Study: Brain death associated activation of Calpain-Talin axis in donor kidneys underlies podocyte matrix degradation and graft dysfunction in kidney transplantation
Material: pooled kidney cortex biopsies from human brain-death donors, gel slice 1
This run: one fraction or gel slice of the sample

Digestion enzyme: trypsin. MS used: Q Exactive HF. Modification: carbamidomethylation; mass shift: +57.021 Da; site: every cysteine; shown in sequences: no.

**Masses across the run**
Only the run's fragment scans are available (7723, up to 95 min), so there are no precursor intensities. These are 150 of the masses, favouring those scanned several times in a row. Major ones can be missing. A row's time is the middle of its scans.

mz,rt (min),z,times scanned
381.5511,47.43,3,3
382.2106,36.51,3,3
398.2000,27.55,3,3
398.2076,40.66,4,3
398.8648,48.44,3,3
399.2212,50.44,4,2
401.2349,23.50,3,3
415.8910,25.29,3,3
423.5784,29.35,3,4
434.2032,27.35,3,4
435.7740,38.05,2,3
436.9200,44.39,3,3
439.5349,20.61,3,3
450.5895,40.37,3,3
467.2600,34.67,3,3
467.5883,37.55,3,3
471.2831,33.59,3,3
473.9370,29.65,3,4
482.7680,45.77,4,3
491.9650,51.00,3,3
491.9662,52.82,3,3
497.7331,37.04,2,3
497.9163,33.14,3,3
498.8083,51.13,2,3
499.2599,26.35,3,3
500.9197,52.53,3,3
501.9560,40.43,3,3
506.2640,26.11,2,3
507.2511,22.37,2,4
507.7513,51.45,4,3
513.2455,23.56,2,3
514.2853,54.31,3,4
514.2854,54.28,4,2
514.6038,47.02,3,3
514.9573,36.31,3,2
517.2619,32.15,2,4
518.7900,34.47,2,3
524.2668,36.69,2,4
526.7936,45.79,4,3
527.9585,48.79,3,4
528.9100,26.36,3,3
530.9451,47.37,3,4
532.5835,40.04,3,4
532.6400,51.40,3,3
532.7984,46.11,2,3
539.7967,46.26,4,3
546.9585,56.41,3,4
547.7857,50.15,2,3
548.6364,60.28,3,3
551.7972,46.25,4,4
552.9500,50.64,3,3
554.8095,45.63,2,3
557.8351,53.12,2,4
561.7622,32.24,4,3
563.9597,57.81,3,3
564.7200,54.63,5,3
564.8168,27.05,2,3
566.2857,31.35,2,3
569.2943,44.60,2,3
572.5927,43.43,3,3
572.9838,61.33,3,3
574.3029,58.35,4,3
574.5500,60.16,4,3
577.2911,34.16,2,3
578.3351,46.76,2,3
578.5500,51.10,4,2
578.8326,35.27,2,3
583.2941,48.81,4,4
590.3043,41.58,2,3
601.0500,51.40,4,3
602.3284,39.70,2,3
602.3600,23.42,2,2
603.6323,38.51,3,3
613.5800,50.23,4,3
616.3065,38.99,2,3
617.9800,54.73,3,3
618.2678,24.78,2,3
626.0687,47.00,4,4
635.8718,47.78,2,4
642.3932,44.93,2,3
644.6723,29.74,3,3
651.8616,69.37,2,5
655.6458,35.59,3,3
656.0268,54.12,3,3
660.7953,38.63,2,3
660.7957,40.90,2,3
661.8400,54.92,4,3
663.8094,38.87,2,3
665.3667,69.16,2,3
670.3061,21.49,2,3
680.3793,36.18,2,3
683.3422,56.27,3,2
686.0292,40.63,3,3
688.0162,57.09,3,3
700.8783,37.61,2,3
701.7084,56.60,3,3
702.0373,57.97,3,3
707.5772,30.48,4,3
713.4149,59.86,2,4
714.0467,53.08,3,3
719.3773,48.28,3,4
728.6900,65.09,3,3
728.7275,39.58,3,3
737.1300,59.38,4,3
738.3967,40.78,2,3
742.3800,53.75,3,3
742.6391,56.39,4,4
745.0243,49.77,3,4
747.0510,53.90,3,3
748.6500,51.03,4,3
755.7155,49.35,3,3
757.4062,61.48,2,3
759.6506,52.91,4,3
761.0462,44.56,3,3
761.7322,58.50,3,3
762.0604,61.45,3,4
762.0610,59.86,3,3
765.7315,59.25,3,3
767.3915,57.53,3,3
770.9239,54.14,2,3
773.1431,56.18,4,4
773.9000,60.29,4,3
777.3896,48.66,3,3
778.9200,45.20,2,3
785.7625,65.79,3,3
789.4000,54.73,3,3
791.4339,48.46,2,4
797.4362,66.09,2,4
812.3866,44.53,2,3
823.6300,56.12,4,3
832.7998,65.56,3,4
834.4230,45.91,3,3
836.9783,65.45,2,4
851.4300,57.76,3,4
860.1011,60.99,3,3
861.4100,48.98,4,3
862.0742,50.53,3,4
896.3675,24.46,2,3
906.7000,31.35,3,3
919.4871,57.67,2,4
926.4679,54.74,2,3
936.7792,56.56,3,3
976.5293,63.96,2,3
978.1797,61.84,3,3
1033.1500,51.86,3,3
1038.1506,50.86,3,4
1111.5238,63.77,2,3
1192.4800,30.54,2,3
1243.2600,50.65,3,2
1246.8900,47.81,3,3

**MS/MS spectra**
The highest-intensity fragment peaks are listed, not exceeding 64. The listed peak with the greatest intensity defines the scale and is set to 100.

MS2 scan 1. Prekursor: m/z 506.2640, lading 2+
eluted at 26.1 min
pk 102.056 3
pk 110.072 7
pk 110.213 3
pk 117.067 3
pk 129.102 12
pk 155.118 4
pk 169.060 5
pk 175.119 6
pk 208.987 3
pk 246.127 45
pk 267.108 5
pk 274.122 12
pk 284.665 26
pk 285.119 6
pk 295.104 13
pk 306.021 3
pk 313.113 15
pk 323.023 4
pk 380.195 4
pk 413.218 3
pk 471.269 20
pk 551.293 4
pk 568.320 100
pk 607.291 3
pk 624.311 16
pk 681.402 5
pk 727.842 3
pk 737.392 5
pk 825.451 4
Likeliest peptide: EGGSLPPQAR (99%)
Fragment assignments: 102.056 -> a1; 169.060 -> b2-H2O; 175.119 -> y1; 284.665 -> y5++; 313.113 -> b4-H2O; 471.269 -> y4; 551.293 -> y5-NH3; 568.320 -> y5; 681.402 -> y6; 825.451 -> y8

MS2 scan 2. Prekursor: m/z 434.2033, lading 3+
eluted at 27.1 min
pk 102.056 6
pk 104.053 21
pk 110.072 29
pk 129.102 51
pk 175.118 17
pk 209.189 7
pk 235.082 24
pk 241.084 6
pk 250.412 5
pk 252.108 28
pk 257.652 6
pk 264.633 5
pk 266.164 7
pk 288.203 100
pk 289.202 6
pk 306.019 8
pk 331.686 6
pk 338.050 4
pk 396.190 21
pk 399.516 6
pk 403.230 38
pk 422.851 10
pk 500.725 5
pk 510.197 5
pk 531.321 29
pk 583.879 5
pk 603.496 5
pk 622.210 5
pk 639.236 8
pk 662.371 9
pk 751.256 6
Likeliest peptide: NHEEEMKDLR (99%)
Fragment assignments: 102.056 -> imm. E; 104.053 -> imm. M; 110.072 -> imm. H; 175.118 -> y1; 235.082 -> b2-NH3; 252.108 -> b2; 257.652 -> y4-NH3++; 266.164 -> y4++; 288.203 -> y2; 331.686 -> y5++; 396.190 -> y9+++; 403.230 -> y3; 510.197 -> b4; 531.321 -> y4; 622.210 -> b5-NH3; 639.236 -> b5; 662.371 -> y5

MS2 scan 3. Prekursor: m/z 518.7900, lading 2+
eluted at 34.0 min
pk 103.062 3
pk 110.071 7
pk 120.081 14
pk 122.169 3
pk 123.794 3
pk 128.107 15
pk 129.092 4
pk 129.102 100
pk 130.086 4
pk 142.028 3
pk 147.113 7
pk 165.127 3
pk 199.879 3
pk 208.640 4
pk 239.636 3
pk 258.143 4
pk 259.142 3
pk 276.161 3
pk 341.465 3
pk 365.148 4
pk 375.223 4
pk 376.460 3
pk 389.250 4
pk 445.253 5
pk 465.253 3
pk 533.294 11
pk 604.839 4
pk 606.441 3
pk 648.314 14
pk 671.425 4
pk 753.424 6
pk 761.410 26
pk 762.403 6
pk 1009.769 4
Likeliest peptide: FKIDASVEK (99%)
Fragment assignments: 120.081 -> imm. F; 129.102 -> y1-H2O; 130.086 -> y1-NH3; 147.113 -> y1; 258.143 -> y2-H2O; 259.142 -> b2-NH3; 276.161 -> y2; 375.223 -> y3; 389.250 -> b3; 445.253 -> y8++; 533.294 -> y5; 648.314 -> y6; 761.410 -> b7

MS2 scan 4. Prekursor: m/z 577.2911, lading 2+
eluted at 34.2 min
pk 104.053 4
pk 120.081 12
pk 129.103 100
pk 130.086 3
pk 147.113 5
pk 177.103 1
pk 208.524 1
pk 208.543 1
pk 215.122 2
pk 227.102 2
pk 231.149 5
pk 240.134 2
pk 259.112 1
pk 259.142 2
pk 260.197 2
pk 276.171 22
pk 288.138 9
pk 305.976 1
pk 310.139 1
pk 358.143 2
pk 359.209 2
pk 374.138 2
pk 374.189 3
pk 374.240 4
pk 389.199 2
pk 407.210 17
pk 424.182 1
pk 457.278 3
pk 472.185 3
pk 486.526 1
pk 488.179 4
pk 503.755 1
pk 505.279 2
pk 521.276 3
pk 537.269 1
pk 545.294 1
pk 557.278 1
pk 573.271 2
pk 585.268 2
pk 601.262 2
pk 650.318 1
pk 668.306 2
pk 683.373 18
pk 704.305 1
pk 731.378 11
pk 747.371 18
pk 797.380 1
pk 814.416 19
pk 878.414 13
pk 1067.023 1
Likeliest peptide: FKMPEM[Oxidation]NIK (99%)
Fragment assignments: 104.053 -> imm. M; 120.081 -> imm. F; 129.103 -> y1-H2O; 130.086 -> y1-NH3; 147.113 -> y1; 259.142 -> b2-NH3; 260.197 -> y2; 276.171 -> b2; 358.143 -> internal MPE; 374.138 -> internal PEM[Oxidation]; 374.189 -> y6++; 374.240 -> y3; 389.199 -> b3-H2O; 407.210 -> b3; 457.278 -> y4-CH4SO; 488.179 -> internal PEM[Oxidation]N; 503.755 -> y8++; 521.276 -> y4; 545.294 -> precursor-CH4SO++; 601.262 -> internal PEM[Oxidation]NI; 650.318 -> y5; 683.373 -> y6-CH4SO; 747.371 -> y6; 814.416 -> y7-CH4SO; 878.414 -> y7

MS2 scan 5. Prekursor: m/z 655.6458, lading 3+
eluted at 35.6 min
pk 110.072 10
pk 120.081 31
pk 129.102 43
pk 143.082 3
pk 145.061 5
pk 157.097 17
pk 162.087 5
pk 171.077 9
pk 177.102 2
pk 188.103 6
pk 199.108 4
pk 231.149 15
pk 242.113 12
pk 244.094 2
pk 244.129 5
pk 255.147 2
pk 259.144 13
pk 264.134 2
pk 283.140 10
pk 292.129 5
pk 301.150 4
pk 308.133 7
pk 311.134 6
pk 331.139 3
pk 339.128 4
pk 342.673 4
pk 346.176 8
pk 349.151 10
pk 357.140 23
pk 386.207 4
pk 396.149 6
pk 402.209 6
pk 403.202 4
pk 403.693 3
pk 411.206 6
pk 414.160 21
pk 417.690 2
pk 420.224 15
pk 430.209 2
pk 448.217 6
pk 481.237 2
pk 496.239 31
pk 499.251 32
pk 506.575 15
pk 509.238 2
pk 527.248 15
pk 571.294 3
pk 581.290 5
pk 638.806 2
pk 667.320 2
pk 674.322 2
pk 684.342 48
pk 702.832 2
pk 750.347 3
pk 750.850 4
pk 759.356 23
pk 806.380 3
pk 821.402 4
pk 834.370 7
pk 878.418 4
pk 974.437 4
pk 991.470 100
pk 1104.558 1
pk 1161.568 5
Likeliest peptide: GVSGFP[Oxidation]GADGIP[Oxidation]GHP[Oxidation]GQGGPR (75%)
Fragment assignments: 110.072 -> imm. H; 120.081 -> imm. F; 129.102 -> a2; 143.082 -> internal P[Oxidation]G-CO; 145.061 -> internal SG; 157.097 -> b2; 171.077 -> internal P[Oxidation]G; 242.113 -> internal P[Oxidation]GA; 244.094 -> internal GAD; 244.129 -> b3; 255.147 -> y2-NH3; 283.140 -> b4-H2O; 292.129 -> internal SGF; 301.150 -> b4; 308.133 -> internal P[Oxidation]GH; 342.673 -> y7++; 357.140 -> internal P[Oxidation]GAD; 411.206 -> y8++; 414.160 -> internal P[Oxidation]GADG; 420.224 -> a5; 430.209 -> b5-H2O; 448.217 -> b5; 496.239 -> y10++; 527.248 -> internal P[Oxidation]GADGI; 571.294 -> y6; 581.290 -> y12++; 638.806 -> y13++; 667.320 -> y7-NH3; 674.322 -> y14++; 684.342 -> y7; 702.832 -> y15++; 750.347 -> y16-H2O++; 750.850 -> y16-NH3++; 759.356 -> y16++; 821.402 -> y8; 878.418 -> y9; 974.437 -> y10-NH3; 991.470 -> y10; 1104.558 -> y11; 1161.568 -> y12

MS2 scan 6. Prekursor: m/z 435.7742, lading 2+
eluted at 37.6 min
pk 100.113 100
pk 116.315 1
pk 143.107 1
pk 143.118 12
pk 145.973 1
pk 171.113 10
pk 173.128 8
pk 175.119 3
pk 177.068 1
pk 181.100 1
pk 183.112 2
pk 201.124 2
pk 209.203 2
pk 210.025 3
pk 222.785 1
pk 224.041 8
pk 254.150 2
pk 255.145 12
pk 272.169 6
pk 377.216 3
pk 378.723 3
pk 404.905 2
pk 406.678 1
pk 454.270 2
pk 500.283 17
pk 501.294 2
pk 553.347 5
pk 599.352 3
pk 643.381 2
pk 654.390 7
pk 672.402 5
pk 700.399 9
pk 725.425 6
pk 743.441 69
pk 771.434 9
Likeliest peptide: LSLITAPR (85%)
Fragment assignments: 173.128 -> a2; 175.119 -> y1; 183.112 -> b2-H2O; 201.124 -> b2; 255.145 -> y2-NH3; 272.169 -> y2

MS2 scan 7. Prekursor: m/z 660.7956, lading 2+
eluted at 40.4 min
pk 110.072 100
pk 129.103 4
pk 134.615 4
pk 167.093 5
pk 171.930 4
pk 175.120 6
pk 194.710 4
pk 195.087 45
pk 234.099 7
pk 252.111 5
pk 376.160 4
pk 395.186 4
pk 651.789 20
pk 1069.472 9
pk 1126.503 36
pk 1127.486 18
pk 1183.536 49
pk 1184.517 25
Likeliest peptide: HGGGGGGFGGGGFGSR (90%)
Fragment assignments: 110.072 -> imm. H; 167.093 -> a2; 175.120 -> y1; 195.087 -> b2; 234.099 -> b3-H2O; 252.111 -> b3; 651.789 -> precursor-H2O++; 1069.472 -> y13; 1126.503 -> y14; 1183.536 -> y15

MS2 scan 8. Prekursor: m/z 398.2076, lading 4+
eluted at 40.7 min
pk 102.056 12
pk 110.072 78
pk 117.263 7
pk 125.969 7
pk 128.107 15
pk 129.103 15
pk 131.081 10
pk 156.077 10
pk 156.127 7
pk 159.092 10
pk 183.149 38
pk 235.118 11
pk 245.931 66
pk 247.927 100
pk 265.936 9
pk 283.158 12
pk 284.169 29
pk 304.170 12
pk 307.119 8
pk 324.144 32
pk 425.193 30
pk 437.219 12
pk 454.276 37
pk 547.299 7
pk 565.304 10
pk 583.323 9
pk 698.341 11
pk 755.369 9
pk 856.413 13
Likeliest peptide: VTWHPLSADEGLHK (90%)
Fragment assignments: 102.056 -> imm. E; 110.072 -> imm. H; 129.103 -> y1-H2O; 159.092 -> imm. W; 283.158 -> y5-H2O++; 284.169 -> y2; 425.193 -> internal TWH; 454.276 -> y4; 565.304 -> y5-H2O; 583.323 -> y5; 698.341 -> y6; 856.413 -> y8

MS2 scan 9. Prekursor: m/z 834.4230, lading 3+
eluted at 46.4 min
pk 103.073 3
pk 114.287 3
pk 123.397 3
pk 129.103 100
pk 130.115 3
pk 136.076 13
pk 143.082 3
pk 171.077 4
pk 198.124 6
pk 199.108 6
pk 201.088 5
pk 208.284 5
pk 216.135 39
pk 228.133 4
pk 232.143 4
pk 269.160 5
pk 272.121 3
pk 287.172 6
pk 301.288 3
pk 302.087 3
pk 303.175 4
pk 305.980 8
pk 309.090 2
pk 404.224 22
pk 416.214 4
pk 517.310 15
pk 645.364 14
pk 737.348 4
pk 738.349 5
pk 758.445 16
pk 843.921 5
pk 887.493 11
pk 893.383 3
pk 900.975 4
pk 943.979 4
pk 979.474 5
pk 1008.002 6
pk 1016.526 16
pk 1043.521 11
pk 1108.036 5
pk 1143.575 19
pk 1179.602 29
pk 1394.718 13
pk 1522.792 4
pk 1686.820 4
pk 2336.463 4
Likeliest peptide: SKAEAESLYQSKYEELQITAGR (99%)
Fragment assignments: 136.076 -> imm. Y; 198.124 -> b2-H2O; 199.108 -> b2-NH3; 201.088 -> internal AE; 216.135 -> b2; 232.143 -> y2; 269.160 -> b3-H2O; 272.121 -> internal AEA; 287.172 -> b3; 303.175 -> y3; 404.224 -> y4; 416.214 -> b4; 517.310 -> y5; 645.364 -> y6; 758.445 -> y7; 887.493 -> y8; 979.474 -> b9; 1008.002 -> y17++; 1016.526 -> y9; 1043.521 -> y18++; 1108.036 -> y19++; 1143.575 -> y20++; 1179.602 -> y10; 1394.718 -> y12; 1522.792 -> y13

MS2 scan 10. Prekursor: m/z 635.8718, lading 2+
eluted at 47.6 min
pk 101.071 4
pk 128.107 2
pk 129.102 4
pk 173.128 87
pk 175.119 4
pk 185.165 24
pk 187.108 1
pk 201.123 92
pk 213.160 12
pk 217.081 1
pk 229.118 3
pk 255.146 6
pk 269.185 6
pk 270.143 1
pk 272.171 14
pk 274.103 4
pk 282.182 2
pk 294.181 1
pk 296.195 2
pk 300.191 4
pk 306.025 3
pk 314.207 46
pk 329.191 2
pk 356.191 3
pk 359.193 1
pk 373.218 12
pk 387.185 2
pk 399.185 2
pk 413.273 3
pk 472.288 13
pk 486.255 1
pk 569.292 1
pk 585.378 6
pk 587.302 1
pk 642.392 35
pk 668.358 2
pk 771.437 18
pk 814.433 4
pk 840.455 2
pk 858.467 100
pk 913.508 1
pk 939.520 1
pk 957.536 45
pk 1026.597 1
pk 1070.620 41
Likeliest peptide: TVLVSEGIVTPR (99%)
Fragment assignments: 173.128 -> a2; 175.119 -> y1; 185.165 -> internal VL-CO; 187.108 -> internal VS; 201.123 -> b2; 213.160 -> internal VL; 217.081 -> internal SE; 255.146 -> y2-NH3; 272.171 -> y2; 274.103 -> internal SEG; 282.182 -> internal LVS-H2O; 296.195 -> b3-H2O; 300.191 -> internal LVS; 314.207 -> b3; 356.191 -> y3-NH3; 373.218 -> y3; 387.185 -> internal SEGI; 413.273 -> b4; 472.288 -> y4; 642.392 -> y6; 668.358 -> b7-H2O; 771.437 -> y7; 840.455 -> y8-H2O; 858.467 -> y8; 939.520 -> y9-H2O; 957.536 -> y9; 1070.620 -> y10

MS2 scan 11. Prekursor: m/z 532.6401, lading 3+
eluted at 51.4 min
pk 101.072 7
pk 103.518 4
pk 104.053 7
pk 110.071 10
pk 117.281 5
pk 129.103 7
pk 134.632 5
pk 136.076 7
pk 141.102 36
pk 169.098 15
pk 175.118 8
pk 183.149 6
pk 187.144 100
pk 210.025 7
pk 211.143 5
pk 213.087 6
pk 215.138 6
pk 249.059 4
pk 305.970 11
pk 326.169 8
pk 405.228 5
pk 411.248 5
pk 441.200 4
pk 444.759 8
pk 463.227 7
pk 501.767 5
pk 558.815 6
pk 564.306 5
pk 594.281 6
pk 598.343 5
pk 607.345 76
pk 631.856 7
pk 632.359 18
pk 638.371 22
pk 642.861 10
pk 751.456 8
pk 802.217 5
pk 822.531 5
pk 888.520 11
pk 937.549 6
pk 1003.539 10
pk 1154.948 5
Likeliest peptide: TLPAPLDHINLHVR (99%)
Fragment assignments: 110.071 -> imm. H; 141.102 -> internal PA-CO; 169.098 -> internal PA; 175.118 -> y1; 183.149 -> internal LP-CO; 187.144 -> a2; 211.143 -> internal LP; 215.138 -> b2; 326.169 -> internal PLD; 411.248 -> y3; 444.759 -> y7++; 463.227 -> internal PLDH; 558.815 -> y9++; 607.345 -> y10++; 638.371 -> y5; 642.861 -> y11++; 751.456 -> y6; 888.520 -> y7; 1003.539 -> y8

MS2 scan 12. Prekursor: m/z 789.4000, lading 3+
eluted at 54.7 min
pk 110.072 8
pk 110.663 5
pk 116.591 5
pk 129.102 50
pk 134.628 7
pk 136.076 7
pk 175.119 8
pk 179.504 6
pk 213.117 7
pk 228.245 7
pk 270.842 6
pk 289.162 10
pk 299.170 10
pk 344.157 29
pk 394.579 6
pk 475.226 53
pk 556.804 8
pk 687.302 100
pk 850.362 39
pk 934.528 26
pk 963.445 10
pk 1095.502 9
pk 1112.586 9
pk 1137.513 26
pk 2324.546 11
Likeliest peptide: LKPDTPYTITVSSLYPDGEGGR (90%)
Fragment assignments: 136.076 -> imm. Y; 175.119 -> y1; 289.162 -> y3; 344.157 -> y7++; 475.226 -> y5; 556.804 -> b10-H2O++; 687.302 -> y7; 850.362 -> y8; 963.445 -> y9; 1112.586 -> b10-H2O; 1137.513 -> y11

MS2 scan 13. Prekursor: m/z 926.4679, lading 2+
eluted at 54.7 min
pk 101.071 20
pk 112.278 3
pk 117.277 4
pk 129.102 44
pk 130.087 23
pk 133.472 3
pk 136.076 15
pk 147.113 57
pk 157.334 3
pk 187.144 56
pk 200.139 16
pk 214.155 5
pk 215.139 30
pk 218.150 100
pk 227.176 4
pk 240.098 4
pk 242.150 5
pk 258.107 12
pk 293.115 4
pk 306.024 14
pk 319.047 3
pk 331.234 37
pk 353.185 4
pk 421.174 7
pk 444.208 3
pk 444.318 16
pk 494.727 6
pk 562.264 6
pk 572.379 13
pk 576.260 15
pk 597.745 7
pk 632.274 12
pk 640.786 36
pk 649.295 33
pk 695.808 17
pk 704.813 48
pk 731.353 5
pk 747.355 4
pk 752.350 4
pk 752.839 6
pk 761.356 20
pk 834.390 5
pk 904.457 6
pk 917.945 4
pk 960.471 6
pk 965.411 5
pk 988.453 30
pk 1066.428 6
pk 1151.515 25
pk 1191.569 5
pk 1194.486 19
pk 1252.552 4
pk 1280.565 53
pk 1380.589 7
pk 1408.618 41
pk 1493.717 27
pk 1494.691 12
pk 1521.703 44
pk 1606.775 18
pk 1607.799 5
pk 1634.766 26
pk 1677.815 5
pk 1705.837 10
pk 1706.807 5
Likeliest peptide: TLNDMRQEYEQLIAK (99%)
Fragment assignments: 101.071 -> imm. Q; 129.102 -> y1-H2O; 130.087 -> y1-NH3; 136.076 -> imm. Y; 147.113 -> y1; 187.144 -> a2; 200.139 -> y2-H2O; 214.155 -> internal QL-CO; 215.139 -> b2; 218.150 -> y2; 227.176 -> internal LI; 240.098 -> internal QE-H2O; 242.150 -> internal QL; 258.107 -> internal QE; 293.115 -> internal EY; 331.234 -> y3; 421.174 -> internal QEY; 444.208 -> b4; 444.318 -> y4; 494.727 -> b8++; 572.379 -> y5; 576.260 -> b9++; 632.274 -> b10-NH3++; 640.786 -> b10++; 695.808 -> b11-H2O++; 704.813 -> b11++; 731.353 -> b6; 752.350 -> b12-H2O++; 752.839 -> b12-NH3++; 761.356 -> b12++; 917.945 -> precursor-NH3++; 988.453 -> b8; 1151.515 -> b9; 1280.565 -> b10; 1408.618 -> b11; 1521.703 -> b12; 1634.766 -> b13; 1705.837 -> b14

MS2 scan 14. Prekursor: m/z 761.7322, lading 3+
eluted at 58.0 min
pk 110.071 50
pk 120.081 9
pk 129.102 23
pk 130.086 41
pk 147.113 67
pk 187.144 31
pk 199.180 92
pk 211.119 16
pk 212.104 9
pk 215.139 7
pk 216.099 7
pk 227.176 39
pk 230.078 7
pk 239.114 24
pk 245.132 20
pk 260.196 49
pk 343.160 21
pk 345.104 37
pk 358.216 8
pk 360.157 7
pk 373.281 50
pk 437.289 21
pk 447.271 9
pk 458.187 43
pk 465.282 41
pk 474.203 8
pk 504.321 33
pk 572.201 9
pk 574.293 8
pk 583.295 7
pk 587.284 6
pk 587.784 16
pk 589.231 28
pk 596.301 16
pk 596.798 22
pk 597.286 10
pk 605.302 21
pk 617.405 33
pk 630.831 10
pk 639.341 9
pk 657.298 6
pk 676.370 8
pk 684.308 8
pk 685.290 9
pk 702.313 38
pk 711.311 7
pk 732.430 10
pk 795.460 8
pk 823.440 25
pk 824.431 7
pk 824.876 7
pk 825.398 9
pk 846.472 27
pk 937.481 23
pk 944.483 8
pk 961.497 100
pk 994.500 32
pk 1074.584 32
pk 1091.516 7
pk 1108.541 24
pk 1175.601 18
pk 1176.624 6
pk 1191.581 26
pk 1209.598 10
Likeliest peptide: IITHPNFNGNTLDNDIMLIK (99%)
Fragment assignments: 110.071 -> imm. H; 120.081 -> imm. F; 129.102 -> y1-H2O; 130.086 -> y1-NH3; 147.113 -> y1; 187.144 -> y3++; 199.180 -> a2; 211.119 -> internal TH-CO; 212.104 -> internal PN; 215.139 -> internal IT; 216.099 -> internal NT; 227.176 -> b2; 230.078 -> internal DN; 239.114 -> internal TH; 245.132 -> internal IM; 260.196 -> y2; 343.160 -> internal LDN; 345.104 -> internal DND; 358.216 -> internal IML; 360.157 -> internal DIM; 373.281 -> y3; 437.289 -> a4; 447.271 -> b4-H2O; 458.187 -> internal LDND; 465.282 -> b4; 474.203 -> internal NDIM; 504.321 -> y4; 596.301 -> b11-H2O++; 596.798 -> b11-H2O++ M+1; 605.302 -> b11++; 617.405 -> y5; 676.370 -> b6; 732.430 -> y6; 823.440 -> b7; 846.472 -> y7; 937.481 -> b8; 944.483 -> y8-NH3; 961.497 -> y8; 994.500 -> b9; 1074.584 -> y9; 1091.516 -> b10-NH3; 1108.541 -> b10; 1191.581 -> b11-H2O; 1209.598 -> b11

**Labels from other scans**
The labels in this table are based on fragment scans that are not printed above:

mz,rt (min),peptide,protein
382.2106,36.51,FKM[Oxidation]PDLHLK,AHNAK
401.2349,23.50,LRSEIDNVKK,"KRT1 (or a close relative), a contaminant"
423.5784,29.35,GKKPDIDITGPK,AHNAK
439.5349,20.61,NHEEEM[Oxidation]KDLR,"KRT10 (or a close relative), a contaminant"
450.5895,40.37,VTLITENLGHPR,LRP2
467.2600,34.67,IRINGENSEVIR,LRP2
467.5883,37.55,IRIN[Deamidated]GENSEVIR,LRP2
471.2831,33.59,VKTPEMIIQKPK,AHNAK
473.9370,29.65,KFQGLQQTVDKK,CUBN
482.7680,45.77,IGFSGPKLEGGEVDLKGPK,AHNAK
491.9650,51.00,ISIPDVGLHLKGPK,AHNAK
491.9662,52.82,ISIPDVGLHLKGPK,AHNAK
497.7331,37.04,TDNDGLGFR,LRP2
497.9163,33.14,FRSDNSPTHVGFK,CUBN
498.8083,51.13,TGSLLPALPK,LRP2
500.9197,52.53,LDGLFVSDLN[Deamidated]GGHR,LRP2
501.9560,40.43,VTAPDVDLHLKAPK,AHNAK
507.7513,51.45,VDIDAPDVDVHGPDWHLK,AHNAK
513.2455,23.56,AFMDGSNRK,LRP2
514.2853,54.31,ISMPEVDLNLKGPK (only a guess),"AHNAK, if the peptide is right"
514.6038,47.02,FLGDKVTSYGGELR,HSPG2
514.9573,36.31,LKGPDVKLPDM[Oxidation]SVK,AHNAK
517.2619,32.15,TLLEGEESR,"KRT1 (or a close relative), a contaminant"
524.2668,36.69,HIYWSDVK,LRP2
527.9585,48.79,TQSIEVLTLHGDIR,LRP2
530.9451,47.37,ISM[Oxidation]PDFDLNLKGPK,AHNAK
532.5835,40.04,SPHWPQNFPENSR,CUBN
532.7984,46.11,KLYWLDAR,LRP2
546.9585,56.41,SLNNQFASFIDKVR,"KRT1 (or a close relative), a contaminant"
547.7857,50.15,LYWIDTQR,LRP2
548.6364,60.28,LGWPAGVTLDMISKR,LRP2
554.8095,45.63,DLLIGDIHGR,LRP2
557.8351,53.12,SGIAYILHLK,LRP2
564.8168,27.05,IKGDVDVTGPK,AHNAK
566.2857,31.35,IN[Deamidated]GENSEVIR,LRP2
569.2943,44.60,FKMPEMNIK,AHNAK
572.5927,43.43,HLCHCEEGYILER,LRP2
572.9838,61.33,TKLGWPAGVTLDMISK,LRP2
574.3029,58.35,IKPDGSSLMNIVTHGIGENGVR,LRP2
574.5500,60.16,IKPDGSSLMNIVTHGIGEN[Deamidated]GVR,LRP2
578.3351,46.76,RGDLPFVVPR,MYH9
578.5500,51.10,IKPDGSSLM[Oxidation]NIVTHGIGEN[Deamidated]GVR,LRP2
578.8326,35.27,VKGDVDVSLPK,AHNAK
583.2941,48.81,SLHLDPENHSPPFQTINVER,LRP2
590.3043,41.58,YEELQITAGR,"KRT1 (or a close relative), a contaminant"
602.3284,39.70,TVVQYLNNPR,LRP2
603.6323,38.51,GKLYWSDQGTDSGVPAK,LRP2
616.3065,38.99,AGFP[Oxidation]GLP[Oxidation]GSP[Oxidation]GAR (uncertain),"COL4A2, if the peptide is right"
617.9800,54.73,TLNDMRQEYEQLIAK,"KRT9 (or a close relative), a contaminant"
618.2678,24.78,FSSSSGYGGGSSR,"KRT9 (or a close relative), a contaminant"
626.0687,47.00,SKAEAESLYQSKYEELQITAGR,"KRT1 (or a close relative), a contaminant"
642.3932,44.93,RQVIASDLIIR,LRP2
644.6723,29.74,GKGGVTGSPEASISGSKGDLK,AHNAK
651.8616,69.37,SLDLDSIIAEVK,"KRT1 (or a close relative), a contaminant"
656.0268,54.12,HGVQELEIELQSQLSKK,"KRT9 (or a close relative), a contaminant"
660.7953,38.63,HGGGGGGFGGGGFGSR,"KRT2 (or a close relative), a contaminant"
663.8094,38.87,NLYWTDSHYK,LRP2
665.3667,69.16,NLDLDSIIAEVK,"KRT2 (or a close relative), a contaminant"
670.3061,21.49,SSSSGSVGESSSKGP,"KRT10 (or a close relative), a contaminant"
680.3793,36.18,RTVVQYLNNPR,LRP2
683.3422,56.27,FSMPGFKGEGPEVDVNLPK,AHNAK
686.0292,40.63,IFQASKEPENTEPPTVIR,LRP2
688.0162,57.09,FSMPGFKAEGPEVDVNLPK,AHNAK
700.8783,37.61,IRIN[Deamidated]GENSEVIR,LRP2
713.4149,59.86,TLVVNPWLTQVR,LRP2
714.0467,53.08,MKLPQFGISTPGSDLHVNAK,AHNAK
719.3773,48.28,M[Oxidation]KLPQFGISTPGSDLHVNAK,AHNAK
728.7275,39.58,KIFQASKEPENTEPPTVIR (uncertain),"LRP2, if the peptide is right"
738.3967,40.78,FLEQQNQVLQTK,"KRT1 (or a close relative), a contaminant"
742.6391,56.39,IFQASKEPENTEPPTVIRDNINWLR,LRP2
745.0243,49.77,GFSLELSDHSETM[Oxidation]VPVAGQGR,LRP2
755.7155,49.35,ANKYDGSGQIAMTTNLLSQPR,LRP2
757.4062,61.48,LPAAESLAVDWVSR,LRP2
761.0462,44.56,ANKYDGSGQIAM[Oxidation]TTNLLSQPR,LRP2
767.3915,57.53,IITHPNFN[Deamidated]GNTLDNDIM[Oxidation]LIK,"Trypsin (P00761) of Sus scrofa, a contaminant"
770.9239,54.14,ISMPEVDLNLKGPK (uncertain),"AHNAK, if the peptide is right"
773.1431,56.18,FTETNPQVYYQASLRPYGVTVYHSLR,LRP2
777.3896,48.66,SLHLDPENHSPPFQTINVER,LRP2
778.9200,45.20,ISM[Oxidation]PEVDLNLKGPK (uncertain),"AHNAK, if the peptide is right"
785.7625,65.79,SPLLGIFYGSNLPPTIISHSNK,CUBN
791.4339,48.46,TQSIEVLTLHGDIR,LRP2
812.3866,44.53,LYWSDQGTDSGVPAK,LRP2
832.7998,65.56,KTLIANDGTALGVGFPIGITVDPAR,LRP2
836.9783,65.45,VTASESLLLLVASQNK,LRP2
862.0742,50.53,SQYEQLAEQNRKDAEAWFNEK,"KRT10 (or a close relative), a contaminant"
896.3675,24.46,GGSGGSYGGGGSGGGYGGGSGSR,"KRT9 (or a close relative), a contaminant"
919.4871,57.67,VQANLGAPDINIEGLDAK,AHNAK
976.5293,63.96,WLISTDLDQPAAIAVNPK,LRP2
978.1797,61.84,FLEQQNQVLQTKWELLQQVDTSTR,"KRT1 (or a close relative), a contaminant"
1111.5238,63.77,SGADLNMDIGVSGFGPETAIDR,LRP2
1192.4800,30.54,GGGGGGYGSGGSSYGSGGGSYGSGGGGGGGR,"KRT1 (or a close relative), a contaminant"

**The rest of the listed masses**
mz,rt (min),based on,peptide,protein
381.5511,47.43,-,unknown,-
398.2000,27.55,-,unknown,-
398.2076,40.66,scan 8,VTWHPLSADEGLHK,COL14A1
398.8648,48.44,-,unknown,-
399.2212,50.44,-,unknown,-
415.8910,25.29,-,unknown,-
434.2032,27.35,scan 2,NHEEEMKDLR,"KRT10 (or a close relative), a contaminant"
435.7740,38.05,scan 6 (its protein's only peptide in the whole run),LSLITAPR,MISP (rests on one peptide)
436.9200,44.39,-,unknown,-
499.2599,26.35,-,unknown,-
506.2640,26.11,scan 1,EGGSLPPQAR,HSPG2
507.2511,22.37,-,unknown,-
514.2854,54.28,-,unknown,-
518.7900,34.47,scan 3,FKIDASVEK,CUBN
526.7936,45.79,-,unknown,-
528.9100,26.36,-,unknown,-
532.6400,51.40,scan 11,TLPAPLDHINLHVR,MGAM
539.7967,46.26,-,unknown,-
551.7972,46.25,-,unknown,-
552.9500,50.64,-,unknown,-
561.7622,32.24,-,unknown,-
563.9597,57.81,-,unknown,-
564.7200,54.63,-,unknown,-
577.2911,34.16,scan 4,FKMPEM[Oxidation]NIK,AHNAK
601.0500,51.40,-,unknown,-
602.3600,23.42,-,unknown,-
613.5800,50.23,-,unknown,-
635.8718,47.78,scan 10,TVLVSEGIVTPR,LRP2
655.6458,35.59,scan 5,GVSGFP[Oxidation]GADGIP[Oxidation]GHP[Oxidation]GQGGPR (uncertain),"COL4A2, if the peptide is right"
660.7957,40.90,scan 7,HGGGGGGFGGGGFGSR,"KRT2 (or a close relative), a contaminant"
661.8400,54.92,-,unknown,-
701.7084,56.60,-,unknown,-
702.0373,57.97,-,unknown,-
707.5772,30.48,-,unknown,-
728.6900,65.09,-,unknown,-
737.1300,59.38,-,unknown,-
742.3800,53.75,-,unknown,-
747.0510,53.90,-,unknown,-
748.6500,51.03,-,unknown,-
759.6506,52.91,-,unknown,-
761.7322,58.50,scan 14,IITHPNFNGNTLDNDIMLIK,"Trypsin (P00761) of Sus scrofa, a contaminant"
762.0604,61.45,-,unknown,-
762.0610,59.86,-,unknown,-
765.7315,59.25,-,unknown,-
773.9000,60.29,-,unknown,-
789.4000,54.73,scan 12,LKPDTPYTITVSSLYPDGEGGR,COL12A1
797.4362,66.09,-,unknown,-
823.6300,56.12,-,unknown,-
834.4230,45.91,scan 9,SKAEAESLYQSKYEELQITAGR,"KRT1 (or a close relative), a contaminant"
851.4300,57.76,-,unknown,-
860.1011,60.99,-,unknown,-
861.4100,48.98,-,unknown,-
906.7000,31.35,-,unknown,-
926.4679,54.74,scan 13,TLNDMRQEYEQLIAK,"KRT9 (or a close relative), a contaminant"
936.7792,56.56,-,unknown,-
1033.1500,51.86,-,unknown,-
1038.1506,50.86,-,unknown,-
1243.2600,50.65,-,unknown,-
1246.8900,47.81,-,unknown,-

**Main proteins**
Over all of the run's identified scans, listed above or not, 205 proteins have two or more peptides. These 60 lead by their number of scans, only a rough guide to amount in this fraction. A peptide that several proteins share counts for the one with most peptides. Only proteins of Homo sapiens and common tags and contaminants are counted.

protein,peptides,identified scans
"Neuroblast differentiation-associated protein AHNAK (AHNAK, Q09666)",268,507
"Low-density lipoprotein receptor-related protein 2 (LRP2, P98164)",151,377
"Keratin, type II cytoskeletal 1 (KRT1, P04264), a common contaminant",47,114
"Basement membrane-specific heparan sulfate proteoglycan core protein (HSPG2, P98160)",75,109
"Myosin-9 (MYH9, P35579)",76,98
"Cubilin (CUBN, O60494)",64,92
"Keratin, type I cytoskeletal 10 (KRT10, P13645), a common contaminant",36,75
"Cytoplasmic dynein 1 heavy chain 1 (DYNC1H1, Q14204)",67,73
"Collagen alpha-1(XII) chain (COL12A1, Q99715)",56,60
"Laminin subunit alpha-5 (LAMA5, O15230)",46,55
"E3 ubiquitin-protein ligase UBR4 (UBR4, Q5T4S7)",49,53
"Keratin, type I cytoskeletal 9 (KRT9, P35527), a common contaminant",24,48
"Keratin, type II cytoskeletal 2 epidermal (KRT2, P35908), a common contaminant",29,47
"Spectrin beta chain, non-erythrocytic 1 (SPTBN1, Q01082)",42,45
"Collagen alpha-1(XIV) chain (COL14A1, Q05707)",35,44
"Plectin (PLEC, Q15149)",43,43
"Spectrin alpha chain, non-erythrocytic 1 (SPTAN1, Q13813)",40,41
"Clathrin heavy chain 1 (CLTC, Q00610)",36,39
"NAD(P) transhydrogenase, mitochondrial (NNT, Q13423)",35,38
"Lipopolysaccharide-responsive and beige-like anchor protein (LRBA, P50851)",35,36
"Maltase-glucoamylase (MGAM, O43451)",24,30
"Myosin-10 (MYH10, P35580)",26,28
"Filamin-A (FLNA, P21333)",26,26
"Solute carrier family 25 member 3 (SLC25A3, Q00325)",13,22
"Trypsin (P00761, Sus scrofa), a common contaminant",5,22
"Albumin (ALB, P02768)",15,18
"ADP/ATP translocase 3 (SLC25A6, P12236)",10,18
"Nesprin-2 (SYNE2, Q8WXH0)",15,15
"Pyruvate kinase PKM (PKM, P14618)",15,15
"Thrombospondin-1 (THBS1, P07996)",14,14
"Histone H1.4 (H1-4, P10412)",13,14
"Keratin, type II cytoskeletal 5 (KRT5, P13647), a common contaminant",12,14
"Hornerin (HRNR, Q86YZ3), a common contaminant",12,14
"Filamin-B (FLNB, O75369)",13,13
"Fatty acid synthase (FASN, P49327)",13,13
"Ribosome-binding protein 1 (RRBP1, Q9P2E9)",13,13
"Phosphoenolpyruvate carboxykinase [GTP], mitochondrial (PCK2, Q16822)",12,13
"Collagen alpha-2(IV) chain (COL4A2, P08572)",12,13
"Actin, cytoplasmic 2 (ACTG1, P63261) (or a close relative)",11,13
"ATP synthase F(1) complex subunit alpha, mitochondrial (ATP5F1A, P25705)",12,12
"Solute carrier family 12 member 1 (SLC12A1, Q13621)",10,12
"Alpha-S1-casein (CSN1S1, P02662, Bos taurus), a common contaminant",8,12
"Collagen alpha-1(IV) chain (COL4A1, P02462)",5,12
"E3 ubiquitin-protein ligase HUWE1 (HUWE1, Q7Z6Z7)",11,11
"Sodium/potassium-transporting ATPase subunit alpha-1 (ATP1A1, P05023)",10,10
"Desmoplakin (DSP, P15924)",10,10
"Agrin (AGRN, O00468)",10,10
"Diamine oxidase [copper-containing] (AOC1, P19801)",9,10
"ADP/ATP translocase 2 (SLC25A5, P05141)",8,10
"Dipeptidyl peptidase 4 (DPP4, P27487)",9,9
"Apolipoprotein B-100 (APOB, P04114)",9,9
"Coatomer subunit alpha (COPA, P53621)",9,9
"Laminin subunit gamma-1 (LAMC1, P11047)",9,9
"Elongation factor 1-alpha 1 (EEF1A1, P68104) (or a close relative)",8,9
"Collagen alpha-1(XVIII) chain (COL18A1, P39060)",8,9
"Ubiquitin-ribosomal protein eL40 fusion protein (UBA52, P62987) (or a close relative)",4,9
"Collagen alpha-3(VI) chain (COL6A3, P12111)",8,8
"Argininosuccinate synthase (ASS1, P00966)",8,8
Immunoglobulin gamma-1 heavy chain (P0DOX5) (or a close relative),8,8
"Keratin, type I cytoskeletal 14 (KRT14, P02533), a common contaminant",8,8